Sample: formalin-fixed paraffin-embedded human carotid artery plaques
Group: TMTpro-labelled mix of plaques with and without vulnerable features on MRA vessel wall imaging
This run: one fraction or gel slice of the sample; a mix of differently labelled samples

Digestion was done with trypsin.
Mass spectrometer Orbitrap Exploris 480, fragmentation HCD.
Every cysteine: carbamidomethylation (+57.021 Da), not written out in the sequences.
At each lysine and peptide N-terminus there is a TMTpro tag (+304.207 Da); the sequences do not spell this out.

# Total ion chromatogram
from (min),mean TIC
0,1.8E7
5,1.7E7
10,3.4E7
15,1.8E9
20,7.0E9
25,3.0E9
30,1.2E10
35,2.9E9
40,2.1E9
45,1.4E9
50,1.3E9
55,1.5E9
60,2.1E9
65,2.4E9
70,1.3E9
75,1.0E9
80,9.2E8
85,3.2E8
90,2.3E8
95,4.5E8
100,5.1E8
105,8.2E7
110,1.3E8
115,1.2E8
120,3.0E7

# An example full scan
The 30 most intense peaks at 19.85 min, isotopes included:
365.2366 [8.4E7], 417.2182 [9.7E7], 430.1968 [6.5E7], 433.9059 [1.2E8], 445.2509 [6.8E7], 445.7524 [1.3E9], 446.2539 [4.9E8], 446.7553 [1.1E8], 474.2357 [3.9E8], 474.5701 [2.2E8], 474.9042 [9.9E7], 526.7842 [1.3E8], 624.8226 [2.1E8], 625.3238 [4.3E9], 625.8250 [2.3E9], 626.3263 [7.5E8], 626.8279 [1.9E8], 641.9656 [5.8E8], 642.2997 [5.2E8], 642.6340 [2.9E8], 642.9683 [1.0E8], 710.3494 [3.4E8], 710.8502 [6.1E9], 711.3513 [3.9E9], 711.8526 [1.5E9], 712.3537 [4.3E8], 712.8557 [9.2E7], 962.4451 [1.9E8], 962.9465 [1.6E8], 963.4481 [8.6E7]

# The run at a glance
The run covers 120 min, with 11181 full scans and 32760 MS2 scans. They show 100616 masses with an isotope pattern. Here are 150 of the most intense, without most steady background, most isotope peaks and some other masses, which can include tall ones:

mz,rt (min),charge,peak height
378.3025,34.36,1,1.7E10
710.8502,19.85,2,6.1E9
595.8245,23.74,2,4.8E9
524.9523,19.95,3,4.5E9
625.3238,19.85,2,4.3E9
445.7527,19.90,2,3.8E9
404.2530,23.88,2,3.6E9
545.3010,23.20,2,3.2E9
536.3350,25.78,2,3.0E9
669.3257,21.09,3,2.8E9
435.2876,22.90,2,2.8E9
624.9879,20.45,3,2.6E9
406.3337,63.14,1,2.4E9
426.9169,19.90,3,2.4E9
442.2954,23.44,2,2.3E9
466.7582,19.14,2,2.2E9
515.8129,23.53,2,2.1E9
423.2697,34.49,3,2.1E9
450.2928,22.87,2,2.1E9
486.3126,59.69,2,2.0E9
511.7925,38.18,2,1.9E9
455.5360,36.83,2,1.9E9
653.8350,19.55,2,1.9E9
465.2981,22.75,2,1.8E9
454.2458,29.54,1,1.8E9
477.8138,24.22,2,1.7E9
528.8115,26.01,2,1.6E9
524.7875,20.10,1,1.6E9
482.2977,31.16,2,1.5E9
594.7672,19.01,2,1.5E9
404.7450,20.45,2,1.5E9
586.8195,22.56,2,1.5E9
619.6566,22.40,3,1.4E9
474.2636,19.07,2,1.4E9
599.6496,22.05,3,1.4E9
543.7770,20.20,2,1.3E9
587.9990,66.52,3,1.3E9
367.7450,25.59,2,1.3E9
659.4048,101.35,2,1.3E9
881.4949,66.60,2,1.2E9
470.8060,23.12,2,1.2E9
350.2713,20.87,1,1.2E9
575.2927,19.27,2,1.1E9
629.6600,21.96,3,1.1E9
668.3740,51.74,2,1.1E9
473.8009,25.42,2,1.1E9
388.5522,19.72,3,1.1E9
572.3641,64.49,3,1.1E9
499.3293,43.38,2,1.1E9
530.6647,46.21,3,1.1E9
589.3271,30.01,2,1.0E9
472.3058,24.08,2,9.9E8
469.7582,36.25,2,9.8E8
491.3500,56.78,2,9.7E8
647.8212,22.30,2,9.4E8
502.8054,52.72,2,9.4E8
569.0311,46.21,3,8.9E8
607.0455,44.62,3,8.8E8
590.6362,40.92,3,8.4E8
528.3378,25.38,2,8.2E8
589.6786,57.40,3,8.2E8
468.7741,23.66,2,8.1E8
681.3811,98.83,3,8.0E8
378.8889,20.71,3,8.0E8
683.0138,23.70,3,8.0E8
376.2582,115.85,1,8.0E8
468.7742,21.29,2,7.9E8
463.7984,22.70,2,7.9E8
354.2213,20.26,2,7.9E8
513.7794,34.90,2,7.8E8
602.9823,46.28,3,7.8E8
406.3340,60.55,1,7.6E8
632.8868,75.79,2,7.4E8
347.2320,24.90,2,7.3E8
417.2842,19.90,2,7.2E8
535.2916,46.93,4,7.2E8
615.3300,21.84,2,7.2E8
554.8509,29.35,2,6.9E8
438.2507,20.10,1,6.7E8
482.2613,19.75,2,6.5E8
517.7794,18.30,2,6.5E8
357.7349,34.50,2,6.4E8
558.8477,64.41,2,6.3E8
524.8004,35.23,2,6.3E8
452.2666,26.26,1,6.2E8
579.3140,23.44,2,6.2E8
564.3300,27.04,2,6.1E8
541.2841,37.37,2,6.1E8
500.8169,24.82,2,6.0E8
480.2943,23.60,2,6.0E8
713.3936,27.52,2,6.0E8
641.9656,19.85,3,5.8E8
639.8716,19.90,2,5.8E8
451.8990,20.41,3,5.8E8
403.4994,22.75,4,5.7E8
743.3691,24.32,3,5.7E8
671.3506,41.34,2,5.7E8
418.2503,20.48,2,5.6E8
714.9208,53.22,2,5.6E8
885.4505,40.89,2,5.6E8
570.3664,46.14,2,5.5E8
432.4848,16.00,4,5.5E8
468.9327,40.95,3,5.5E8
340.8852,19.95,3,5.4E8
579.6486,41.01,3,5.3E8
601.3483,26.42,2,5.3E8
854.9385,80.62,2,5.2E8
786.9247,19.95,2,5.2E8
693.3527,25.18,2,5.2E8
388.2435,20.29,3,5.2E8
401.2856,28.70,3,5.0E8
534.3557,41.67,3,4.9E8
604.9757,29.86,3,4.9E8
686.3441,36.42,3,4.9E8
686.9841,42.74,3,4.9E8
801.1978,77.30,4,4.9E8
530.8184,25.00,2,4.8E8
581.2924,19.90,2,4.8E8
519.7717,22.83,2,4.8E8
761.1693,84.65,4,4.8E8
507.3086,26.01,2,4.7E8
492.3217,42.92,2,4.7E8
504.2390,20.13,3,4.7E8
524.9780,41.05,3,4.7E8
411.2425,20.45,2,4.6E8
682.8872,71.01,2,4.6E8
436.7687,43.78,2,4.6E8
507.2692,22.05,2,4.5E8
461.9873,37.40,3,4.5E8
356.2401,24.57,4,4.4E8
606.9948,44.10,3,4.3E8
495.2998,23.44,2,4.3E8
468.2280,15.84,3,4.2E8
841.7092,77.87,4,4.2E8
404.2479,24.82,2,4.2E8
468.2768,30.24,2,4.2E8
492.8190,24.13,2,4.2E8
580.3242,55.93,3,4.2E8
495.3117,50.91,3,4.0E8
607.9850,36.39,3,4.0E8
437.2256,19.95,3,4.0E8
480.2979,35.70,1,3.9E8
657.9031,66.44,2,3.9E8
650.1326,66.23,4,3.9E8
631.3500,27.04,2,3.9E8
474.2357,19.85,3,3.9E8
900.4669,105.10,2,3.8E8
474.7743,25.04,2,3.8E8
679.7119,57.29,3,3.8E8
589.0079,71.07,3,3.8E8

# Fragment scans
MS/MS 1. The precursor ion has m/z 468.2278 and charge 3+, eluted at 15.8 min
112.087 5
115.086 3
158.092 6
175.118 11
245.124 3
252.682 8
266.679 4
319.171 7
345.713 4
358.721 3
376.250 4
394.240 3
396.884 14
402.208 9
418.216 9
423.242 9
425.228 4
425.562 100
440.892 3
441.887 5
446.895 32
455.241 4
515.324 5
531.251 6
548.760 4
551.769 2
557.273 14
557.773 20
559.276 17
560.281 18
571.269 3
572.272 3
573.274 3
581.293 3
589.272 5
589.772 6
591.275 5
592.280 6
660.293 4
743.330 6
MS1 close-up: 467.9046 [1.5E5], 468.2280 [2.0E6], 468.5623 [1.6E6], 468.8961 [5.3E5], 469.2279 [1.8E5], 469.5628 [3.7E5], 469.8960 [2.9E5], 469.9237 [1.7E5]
First choice: ARM(ox)EEM(ox)GSR - probable, 90%
Peaks accounted for: 112.087 immonium R-NH3, 158.092 y1-NH3, 175.118 y1, 245.124 y2-NH3, 266.679 b2++, 319.171 y3, 376.250 b1, 402.208 y4-CH4SO, 446.895 precursor-CH4SO+++, 515.324 b2-NH3, 531.251 y5-CH4SO, 571.269 b7++, 660.293 y6-CH4SO

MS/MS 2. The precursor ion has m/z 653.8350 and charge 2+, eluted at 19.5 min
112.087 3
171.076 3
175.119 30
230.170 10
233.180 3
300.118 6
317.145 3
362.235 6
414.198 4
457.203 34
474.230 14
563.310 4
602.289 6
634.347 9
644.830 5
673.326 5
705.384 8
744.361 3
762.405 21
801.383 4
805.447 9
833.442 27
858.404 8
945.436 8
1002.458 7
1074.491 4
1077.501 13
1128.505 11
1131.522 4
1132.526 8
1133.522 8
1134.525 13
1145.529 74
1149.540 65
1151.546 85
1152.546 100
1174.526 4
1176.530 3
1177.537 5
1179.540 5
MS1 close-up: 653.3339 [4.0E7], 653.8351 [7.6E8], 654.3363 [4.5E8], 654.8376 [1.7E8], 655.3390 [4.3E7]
First choice: GSGGAAGAP(ox)GER - likely, 70%; something else - unlikely, 30%
Peaks accounted for: 112.087 immonium R-NH3, 175.119 y1, 300.118 int P(ox)GE, 362.235 b1, 457.203 y4-NH3, 474.230 y4, 563.310 b4, 602.289 y6, 634.347 b5, 644.830 precursor-H2O++, 673.326 y7, 705.384 b6, 744.361 y8, 762.405 b7, 801.383 y9, 805.447 a8, 833.442 b8, 858.404 y10, 945.436 y11

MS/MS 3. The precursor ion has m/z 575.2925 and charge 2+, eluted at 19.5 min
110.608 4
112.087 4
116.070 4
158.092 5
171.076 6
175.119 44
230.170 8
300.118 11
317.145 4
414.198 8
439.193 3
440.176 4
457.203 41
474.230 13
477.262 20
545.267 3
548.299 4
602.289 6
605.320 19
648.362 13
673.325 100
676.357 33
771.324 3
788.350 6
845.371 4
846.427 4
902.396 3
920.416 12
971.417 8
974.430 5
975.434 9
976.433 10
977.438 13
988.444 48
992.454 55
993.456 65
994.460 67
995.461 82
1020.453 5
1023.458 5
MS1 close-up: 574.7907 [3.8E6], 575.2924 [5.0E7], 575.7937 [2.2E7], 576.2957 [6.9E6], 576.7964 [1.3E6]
First choice: GDAGAP(ox)GER - likely, 75%; something else - unlikely, 25%
Peaks accounted for: 112.087 immonium R-NH3, 158.092 y1-NH3, 175.119 y1, 300.118 int P(ox)GE, 457.203 y4-NH3, 474.230 y4, 477.262 b2, 545.267 y5, 548.299 b3, 602.289 y6, 605.320 b4, 648.362 a5, 673.325 y7, 676.357 b5, 771.324 y8-NH3, 788.350 y8, 846.427 b7

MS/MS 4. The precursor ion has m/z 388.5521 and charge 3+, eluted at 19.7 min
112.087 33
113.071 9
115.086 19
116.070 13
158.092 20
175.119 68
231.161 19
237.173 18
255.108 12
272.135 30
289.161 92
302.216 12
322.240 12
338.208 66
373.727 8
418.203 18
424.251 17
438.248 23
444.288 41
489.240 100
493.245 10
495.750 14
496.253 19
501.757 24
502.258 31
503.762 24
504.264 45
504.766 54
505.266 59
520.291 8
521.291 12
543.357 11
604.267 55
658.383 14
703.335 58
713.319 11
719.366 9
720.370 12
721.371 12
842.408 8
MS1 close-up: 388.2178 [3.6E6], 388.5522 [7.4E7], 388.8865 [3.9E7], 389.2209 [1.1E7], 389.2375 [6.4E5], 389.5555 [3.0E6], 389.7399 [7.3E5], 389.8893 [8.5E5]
First choice: RVDAENR - confident, 99%
Peaks accounted for: 112.087 immonium R-NH3, 158.092 y1-NH3, 175.119 y1, 231.161 b1++, 272.135 y2-NH3, 289.161 y2, 338.208 b3++, 373.727 b4++, 418.203 y3, 438.248 b5++, 489.240 y4, 543.357 b2-NH3, 604.267 y5, 658.383 b3-NH3, 703.335 y6

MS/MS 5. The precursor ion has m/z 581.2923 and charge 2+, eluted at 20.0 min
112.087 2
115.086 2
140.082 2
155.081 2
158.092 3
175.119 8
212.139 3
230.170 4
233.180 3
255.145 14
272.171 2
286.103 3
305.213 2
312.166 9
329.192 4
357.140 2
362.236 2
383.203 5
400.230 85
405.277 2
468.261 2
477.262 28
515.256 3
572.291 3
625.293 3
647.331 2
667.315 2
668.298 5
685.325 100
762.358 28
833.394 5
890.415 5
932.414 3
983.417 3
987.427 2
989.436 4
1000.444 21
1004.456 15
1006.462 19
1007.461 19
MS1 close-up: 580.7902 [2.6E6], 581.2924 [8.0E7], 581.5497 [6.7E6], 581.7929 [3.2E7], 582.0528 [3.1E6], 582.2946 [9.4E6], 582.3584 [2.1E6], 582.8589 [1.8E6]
First choice: GDP(ox)GDAGPR - likely, 75%; something else - unlikely, 25%
Peaks accounted for: 112.087 immonium R-NH3, 155.081 int GP, 158.092 y1-NH3, 175.119 y1, 255.145 y2-NH3, 272.171 y2, 286.103 int DP(ox)G, 305.213 whole tag, 312.166 y3-NH3, 329.192 y3, 357.140 int P(ox)GDA, 362.236 b1, 383.203 y4-NH3, 400.230 y4, 477.262 b2, 515.256 y5, 572.291 precursor-H2O++, 647.331 b4, 667.315 y7-H2O, 668.298 y7-NH3, 685.325 y7, 762.358 b5, 833.394 b6, 890.415 b7

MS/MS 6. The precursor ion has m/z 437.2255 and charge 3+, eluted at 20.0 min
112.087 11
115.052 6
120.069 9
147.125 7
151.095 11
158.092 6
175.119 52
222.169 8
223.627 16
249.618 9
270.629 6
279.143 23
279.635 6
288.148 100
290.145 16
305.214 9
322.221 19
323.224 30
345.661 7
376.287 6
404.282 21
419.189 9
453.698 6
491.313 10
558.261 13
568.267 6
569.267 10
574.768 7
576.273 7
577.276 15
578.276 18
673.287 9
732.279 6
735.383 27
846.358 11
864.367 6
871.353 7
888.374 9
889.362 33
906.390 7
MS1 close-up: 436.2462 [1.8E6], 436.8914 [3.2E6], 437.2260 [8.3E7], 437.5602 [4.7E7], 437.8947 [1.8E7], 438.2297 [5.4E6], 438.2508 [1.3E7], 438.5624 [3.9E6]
First choice: VSEDERDR - confident, 99%
Peaks accounted for: 112.087 immonium R-NH3, 158.092 y1-NH3, 175.119 y1, 223.627 y3++, 279.143 y4-H2O++, 279.635 y4-NH3++, 288.148 y4++, 290.145 y2, 305.214 whole tag, 345.661 y5++, 376.287 a1, 404.282 b1, 453.698 y7++, 491.313 b2, 558.261 y4-NH3, 673.287 y5-NH3, 735.383 b4, 888.374 y7-H2O, 889.362 y7-NH3, 906.390 y7

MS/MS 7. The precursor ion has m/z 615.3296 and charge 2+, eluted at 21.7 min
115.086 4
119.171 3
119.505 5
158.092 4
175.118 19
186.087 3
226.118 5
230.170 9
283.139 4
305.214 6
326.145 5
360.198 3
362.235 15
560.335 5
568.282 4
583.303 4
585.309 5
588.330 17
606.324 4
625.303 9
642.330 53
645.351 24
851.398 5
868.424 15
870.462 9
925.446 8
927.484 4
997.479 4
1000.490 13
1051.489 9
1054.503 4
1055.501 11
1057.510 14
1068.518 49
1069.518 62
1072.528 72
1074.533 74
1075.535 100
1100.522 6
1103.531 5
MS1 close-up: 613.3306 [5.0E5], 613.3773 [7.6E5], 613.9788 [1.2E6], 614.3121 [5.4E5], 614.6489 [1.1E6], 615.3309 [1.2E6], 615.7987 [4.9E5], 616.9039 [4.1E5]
First choice: GPEGPQGQR - confident, 99%
Peaks accounted for: 158.092 y1-NH3, 175.118 y1, 283.139 int GPQ, 305.214 whole tag, 360.198 y3, 362.235 b1, 560.335 a3, 568.282 y5-NH3, 585.309 y5, 588.330 b3, 606.324 precursor-H2O++, 625.303 y6-NH3, 642.330 y6, 645.351 b4, 851.398 y8-NH3, 868.424 y8, 870.462 b6, 927.484 b7

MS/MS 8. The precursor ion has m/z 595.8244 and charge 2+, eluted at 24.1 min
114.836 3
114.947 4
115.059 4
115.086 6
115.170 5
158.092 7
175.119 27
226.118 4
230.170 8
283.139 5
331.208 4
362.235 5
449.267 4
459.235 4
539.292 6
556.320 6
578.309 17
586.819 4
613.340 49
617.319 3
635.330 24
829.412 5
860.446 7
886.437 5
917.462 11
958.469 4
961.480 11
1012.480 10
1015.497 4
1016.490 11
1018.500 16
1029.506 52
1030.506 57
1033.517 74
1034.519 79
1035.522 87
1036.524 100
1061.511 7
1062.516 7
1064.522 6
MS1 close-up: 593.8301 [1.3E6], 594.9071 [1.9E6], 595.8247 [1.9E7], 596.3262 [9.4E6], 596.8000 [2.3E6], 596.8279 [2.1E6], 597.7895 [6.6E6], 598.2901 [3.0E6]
First choice: GSEGPQGVR - confident, 99%
Peaks accounted for: 158.092 y1-NH3, 175.119 y1, 283.139 int GPQ, 331.208 y3, 362.235 b1, 449.267 b2, 539.292 y5-NH3, 556.320 y5, 578.309 b3, 586.819 precursor-H2O++, 613.340 y6, 617.319 b4-H2O, 635.330 b4, 829.412 y8, 860.446 b6, 917.462 b7

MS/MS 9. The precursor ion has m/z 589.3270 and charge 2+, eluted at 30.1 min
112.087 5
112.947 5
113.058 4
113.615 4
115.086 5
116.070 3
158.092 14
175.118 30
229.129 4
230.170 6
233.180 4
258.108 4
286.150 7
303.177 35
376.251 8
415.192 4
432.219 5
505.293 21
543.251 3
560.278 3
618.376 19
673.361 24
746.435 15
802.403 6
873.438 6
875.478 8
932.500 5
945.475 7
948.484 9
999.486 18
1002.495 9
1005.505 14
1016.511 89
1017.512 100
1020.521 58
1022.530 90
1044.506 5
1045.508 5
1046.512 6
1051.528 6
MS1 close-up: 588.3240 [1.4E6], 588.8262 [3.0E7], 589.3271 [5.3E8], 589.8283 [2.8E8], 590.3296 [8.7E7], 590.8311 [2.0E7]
First choice: AELQEGAR - confident, 99%
Peaks accounted for: 112.087 immonium R-NH3, 158.092 y1-NH3, 175.118 y1, 229.129 y2-NH3, 258.108 int EGA, 286.150 y3-NH3, 303.177 y3, 376.251 b1, 415.192 y4-NH3, 432.219 y4, 505.293 b2, 543.251 y5-NH3, 560.278 y5, 618.376 b3, 673.361 y6, 746.435 b4, 802.403 y7, 875.478 b5, 932.500 b6

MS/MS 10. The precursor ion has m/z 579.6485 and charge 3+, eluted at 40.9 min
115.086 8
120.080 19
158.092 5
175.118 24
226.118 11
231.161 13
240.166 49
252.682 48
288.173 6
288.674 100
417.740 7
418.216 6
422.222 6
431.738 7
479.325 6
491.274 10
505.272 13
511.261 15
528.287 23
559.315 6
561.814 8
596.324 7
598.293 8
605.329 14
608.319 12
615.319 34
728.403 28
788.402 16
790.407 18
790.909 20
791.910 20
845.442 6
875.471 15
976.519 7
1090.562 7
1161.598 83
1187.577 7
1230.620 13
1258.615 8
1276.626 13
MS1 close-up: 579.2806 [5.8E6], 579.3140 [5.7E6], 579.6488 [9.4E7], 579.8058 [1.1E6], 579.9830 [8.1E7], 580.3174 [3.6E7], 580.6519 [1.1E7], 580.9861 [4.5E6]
First choice: RN(deam)ANTFISPQQR - confident, 99%
Peaks accounted for: 120.080 immonium F, 158.092 y1-NH3, 175.118 y1, 226.118 int PQ, 231.161 b1++, 288.674 b2++, 431.738 b5++, 505.272 b6++, 511.261 y4-NH3, 528.287 y4, 559.315 b2-NH3, 561.814 b7++, 596.324 b8-H2O++, 598.293 y5-NH3, 605.329 b8++, 615.319 y5, 728.403 y6, 845.442 b5-NH3, 875.471 y7, 976.519 y8, 1090.562 y9, 1161.598 y10, 1258.615 y11-H2O, 1276.626 y11

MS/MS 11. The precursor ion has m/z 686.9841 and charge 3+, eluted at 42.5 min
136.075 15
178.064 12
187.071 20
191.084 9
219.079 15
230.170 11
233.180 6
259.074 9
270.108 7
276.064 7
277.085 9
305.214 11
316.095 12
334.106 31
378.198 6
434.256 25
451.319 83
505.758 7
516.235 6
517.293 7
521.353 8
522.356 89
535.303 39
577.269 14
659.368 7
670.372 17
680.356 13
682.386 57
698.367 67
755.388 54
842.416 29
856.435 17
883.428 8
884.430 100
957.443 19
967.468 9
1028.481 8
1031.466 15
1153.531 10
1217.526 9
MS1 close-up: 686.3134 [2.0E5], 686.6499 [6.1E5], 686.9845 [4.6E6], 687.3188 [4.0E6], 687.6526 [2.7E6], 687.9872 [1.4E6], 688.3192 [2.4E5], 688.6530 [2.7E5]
First choice: ETYGEM(ox)ADCCAK - confident, 99%
Peaks accounted for: 136.075 immonium Y, 187.071 int GE, 191.084 int M(ox)A-CO, 219.079 int M(ox)A, 259.074 int EM(ox)-H2O, 276.064 int DC, 277.085 int EM(ox), 305.214 whole tag, 316.095 int GEM(ox)-H2O, 334.106 int GEM(ox), 434.256 b1, 451.319 y1, 517.293 b2-H2O, 522.356 y2, 535.303 b2, 670.372 a3, 680.356 b3-H2O, 682.386 y3, 698.367 b3, 755.388 b4, 842.416 y4, 856.435 a5, 884.430 b5, 957.443 y5, 967.468 b6-CH4SO, 1028.481 y6, 1031.466 b6, 1153.531 b8-CH4SO, 1217.526 b8

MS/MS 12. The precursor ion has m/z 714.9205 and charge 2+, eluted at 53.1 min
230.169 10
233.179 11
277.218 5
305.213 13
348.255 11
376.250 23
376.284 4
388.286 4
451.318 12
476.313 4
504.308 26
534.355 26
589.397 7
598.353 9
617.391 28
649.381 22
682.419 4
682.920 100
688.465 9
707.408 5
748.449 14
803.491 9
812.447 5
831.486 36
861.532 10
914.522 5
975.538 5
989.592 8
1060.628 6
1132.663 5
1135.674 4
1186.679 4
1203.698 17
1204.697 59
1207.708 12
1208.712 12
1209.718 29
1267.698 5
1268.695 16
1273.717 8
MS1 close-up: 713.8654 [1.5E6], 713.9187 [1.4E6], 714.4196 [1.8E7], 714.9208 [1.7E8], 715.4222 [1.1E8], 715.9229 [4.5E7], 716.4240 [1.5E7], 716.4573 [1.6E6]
First choice: AQLVDM(ox)K - confident, 99%
Peaks accounted for: 305.213 whole tag, 348.255 a1, 376.250 b1, 451.318 y1, 476.313 a2, 504.308 b2, 534.355 y2-CH4SO, 589.397 a3, 598.353 y2, 617.391 b3, 649.381 y3-CH4SO, 682.920 precursor-CH4SO++, 748.449 y4-CH4SO, 803.491 a5, 812.447 y4, 831.486 b5, 861.532 y5-CH4SO, 914.522 b6-CH4SO, 989.592 y6-CH4SO

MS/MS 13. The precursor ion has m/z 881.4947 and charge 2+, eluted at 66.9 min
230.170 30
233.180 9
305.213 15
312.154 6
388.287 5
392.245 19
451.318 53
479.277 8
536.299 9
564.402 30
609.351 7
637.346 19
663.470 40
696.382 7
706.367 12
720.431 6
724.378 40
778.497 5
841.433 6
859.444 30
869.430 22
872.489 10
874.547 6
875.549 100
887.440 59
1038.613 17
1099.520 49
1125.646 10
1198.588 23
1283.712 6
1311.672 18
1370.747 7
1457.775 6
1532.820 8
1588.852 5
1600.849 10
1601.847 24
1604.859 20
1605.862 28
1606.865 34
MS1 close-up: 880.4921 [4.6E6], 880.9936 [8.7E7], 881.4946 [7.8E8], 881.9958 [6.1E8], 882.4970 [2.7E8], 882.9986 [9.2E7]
First choice: SSGTSYPDVLK - confident, 99%
Peaks accounted for: 305.213 whole tag, 312.154 int PDV, 392.245 b1, 451.318 y1, 479.277 b2, 536.299 b3, 564.402 y2, 609.351 a4, 637.346 b4, 663.470 y3, 696.382 a5, 706.367 b5-H2O, 724.378 b5, 778.497 y4, 859.444 a6, 869.430 b6-H2O, 872.489 precursor-H2O++, 875.549 y5, 887.440 b6, 1038.613 y6, 1099.520 b8, 1125.646 y7, 1198.588 b9, 1283.712 y9, 1311.672 b10, 1370.747 y10

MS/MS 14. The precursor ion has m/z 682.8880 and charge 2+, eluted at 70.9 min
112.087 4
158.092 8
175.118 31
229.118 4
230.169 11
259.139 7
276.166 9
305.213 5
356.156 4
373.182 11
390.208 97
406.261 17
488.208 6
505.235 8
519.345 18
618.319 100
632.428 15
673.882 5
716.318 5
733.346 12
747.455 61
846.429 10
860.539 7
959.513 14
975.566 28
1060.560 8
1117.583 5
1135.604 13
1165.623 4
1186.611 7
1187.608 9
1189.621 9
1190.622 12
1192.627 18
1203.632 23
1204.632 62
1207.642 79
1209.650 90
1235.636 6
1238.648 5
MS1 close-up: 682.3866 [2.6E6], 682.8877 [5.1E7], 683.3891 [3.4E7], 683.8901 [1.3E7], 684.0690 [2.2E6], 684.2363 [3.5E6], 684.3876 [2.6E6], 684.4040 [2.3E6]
First choice: TLLDIDNTR - confident, 99%
Peaks accounted for: 112.087 immonium R-NH3, 158.092 y1-NH3, 175.118 y1, 229.118 int LD, 259.139 y2-NH3, 276.166 y2, 305.213 whole tag, 373.182 y3-NH3, 390.208 y3, 406.261 b1, 488.208 y4-NH3, 505.235 y4, 519.345 b2, 618.319 y5, 632.428 b3, 673.882 precursor-H2O++, 716.318 y6-NH3, 733.346 y6, 747.455 b4, 846.429 y7, 860.539 b5, 959.513 y8, 975.566 b6

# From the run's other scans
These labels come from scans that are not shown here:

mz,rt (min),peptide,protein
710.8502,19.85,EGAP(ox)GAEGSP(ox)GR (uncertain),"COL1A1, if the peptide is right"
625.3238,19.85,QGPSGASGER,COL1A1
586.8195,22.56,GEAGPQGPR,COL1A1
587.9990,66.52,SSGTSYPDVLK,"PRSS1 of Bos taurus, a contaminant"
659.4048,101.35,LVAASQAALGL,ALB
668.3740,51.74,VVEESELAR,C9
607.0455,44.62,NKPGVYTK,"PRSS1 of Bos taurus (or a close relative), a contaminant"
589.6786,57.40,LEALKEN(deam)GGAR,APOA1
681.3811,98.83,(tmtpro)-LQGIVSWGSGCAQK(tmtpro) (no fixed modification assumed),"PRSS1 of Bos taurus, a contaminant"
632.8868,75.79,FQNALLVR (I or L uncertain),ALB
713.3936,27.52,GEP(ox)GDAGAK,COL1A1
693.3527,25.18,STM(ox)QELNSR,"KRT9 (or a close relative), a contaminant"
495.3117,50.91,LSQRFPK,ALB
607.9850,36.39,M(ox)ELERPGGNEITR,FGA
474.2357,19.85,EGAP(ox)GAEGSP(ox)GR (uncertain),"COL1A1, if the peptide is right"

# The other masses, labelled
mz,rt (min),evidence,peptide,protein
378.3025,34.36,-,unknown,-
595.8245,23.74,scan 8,GSEGPQGVR,COL1A1
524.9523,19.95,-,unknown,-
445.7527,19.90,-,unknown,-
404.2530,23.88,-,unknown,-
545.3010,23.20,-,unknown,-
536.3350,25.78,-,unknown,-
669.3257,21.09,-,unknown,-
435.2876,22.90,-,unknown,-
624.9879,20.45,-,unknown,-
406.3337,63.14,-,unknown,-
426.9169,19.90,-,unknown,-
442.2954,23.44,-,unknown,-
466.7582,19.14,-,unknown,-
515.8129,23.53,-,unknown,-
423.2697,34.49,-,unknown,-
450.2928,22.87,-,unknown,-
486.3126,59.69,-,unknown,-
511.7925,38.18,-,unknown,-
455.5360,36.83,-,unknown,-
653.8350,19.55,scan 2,GSGGAAGAP(ox)GER (uncertain),"COL6A3, if the peptide is right"
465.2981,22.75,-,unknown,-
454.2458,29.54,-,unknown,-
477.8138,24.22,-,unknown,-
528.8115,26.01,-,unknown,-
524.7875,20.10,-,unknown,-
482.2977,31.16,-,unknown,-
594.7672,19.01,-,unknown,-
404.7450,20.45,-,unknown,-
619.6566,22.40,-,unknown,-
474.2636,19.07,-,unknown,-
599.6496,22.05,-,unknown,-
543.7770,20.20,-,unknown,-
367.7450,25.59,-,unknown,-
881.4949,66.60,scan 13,SSGTSYPDVLK,"PRSS1 of Bos taurus, a contaminant"
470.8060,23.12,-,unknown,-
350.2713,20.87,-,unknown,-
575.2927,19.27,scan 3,GDAGAP(ox)GER (uncertain),"COL3A1, if the peptide is right"
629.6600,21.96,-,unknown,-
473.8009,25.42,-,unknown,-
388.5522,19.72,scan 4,RVDAENR,LMNA
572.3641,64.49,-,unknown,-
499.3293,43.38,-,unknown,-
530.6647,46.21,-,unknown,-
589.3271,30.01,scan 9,AELQEGAR,APOA1
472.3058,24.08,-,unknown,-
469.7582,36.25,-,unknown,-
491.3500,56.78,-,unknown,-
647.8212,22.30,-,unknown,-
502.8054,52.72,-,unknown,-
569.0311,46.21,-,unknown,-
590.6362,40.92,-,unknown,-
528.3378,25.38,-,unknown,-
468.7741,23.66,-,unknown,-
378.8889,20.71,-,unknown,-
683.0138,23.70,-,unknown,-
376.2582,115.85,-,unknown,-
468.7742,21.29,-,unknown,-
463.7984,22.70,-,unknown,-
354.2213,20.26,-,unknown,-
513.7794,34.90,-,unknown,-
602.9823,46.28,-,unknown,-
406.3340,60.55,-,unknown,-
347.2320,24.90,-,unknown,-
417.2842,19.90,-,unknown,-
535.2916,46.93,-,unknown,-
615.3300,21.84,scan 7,GPEGPQGQR,COL5A2
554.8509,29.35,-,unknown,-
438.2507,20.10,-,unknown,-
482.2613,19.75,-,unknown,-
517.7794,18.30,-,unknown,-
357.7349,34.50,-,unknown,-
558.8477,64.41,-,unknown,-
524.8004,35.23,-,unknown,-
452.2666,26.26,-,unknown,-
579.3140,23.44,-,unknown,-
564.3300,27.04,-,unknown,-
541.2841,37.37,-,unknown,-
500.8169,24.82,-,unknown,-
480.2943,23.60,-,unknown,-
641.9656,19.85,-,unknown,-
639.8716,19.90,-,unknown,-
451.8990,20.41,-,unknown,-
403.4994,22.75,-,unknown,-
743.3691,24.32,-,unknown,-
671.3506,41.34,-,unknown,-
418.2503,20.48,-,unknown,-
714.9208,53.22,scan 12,AQLVDM(ox)K,FGA
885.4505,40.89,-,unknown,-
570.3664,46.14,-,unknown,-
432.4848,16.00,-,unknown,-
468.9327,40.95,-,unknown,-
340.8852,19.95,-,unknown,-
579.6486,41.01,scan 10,RN(deam)ANTFISPQQR,MGP
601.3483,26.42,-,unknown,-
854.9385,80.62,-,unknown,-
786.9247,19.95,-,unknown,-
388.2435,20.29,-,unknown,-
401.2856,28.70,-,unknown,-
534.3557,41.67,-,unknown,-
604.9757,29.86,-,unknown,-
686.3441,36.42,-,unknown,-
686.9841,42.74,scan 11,ETYGEM(ox)ADCCAK,ALB
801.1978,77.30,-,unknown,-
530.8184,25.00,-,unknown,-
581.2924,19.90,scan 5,GDP(ox)GDAGPR (uncertain),"COL6A2, if the peptide is right"
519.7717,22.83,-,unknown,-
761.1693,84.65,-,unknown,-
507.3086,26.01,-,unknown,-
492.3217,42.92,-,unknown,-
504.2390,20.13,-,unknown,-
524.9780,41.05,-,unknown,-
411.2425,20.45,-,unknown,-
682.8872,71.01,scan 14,TLLDIDNTR,"KRT9 (or a close relative), a contaminant"
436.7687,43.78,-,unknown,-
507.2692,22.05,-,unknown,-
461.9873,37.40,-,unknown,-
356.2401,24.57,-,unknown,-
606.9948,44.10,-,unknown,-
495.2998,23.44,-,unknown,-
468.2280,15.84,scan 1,ARM(ox)EEM(ox)GSR,APOE
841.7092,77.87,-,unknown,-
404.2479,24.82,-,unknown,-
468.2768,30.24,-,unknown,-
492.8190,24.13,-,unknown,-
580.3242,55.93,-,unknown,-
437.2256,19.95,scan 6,VSEDERDR,TPM1
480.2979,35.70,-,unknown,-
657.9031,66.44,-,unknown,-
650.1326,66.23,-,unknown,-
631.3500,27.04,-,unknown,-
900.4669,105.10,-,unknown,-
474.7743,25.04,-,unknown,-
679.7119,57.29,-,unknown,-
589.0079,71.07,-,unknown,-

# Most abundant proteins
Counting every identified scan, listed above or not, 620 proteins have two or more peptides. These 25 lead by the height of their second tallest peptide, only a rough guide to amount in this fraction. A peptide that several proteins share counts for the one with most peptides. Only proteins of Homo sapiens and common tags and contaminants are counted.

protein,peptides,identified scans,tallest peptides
"Collagen alpha-1(I) chain (COL1A1, P02452)",40,82,6.1E9 4.8E9 4.3E9
"Serine protease 1 (PRSS1, P00760, Bos taurus), a common contaminant",21,115,1.3E9 8.8E8 8.0E8
"Apolipoprotein A-I (APOA1, P02647)",19,33,1.0E9 8.2E8 6.6E7
"Albumin (ALB, P02768)",51,110,1.3E9 7.4E8 4.9E8
"Keratin, type I cytoskeletal 9 (KRT9, P35527), a common contaminant",11,27,5.2E8 4.6E8 1.3E8
"Fibrinogen alpha chain (FGA, P02671)",31,56,5.6E8 4.0E8 2.3E8
"Collagen alpha-1(III) chain (COL3A1, P02461)",20,31,1.1E9 3.3E8 2.9E8
"Collagen alpha-2(I) chain (COL1A2, P08123)",21,37,2.7E8 2.4E8 2.3E8
"Tropomyosin beta chain (TPM2, P07951)",34,51,3.7E8 2.1E8 9.9E7
"Actin, cytoplasmic 1 (ACTB, P60709)",24,40,7.4E8 1.9E8 1.4E8
"Keratin, type II cytoskeletal 1 (KRT1, P04264), a common contaminant",44,65,3.2E8 1.8E8 1.5E8
"Prelamin-A/C (LMNA, P02545)",16,24,1.1E9 1.8E8 6.9E7
"Fibronectin (FN1, P02751)",47,68,2.1E8 1.6E8 4.7E7
"Apolipoprotein B-100 (APOB, P04114)",91,115,1.9E8 1.4E8 8.0E7
"Myosin-11 (MYH11, P35749)",26,40,1.6E8 1.2E8 8.5E7
"Caldesmon (CALD1, Q05682)",26,31,1.8E8 1.2E8 1.1E8
"Glyceraldehyde-3-phosphate dehydrogenase (GAPDH, P04406)",12,26,3.0E8 1.2E8 2.9E7
"Gelsolin (GSN, P06396)",17,22,2.1E8 1.2E8 5.1E7
"Basement membrane-specific heparan sulfate proteoglycan core protein (HSPG2, P98160)",28,36,1.8E8 1.1E8 8.3E7
"Complement component C9 (C9, P02748)",20,34,1.1E9 1.1E8 7.5E7
"Filamin-A (FLNA, P21333)",44,72,3.5E8 1.0E8 5.4E7
"Transgelin (TAGLN, Q01995)",22,37,1.1E9 1.0E8 3.1E7
"Annexin A2 (ANXA2, P07355)",13,26,1.3E8 9.4E7 1.8E7
"Myosin-10 (MYH10, P35580)",51,75,1.1E8 7.7E7 3.2E7
"Vimentin (VIM, P08670)",33,60,1.3E8 7.6E7 6.9E7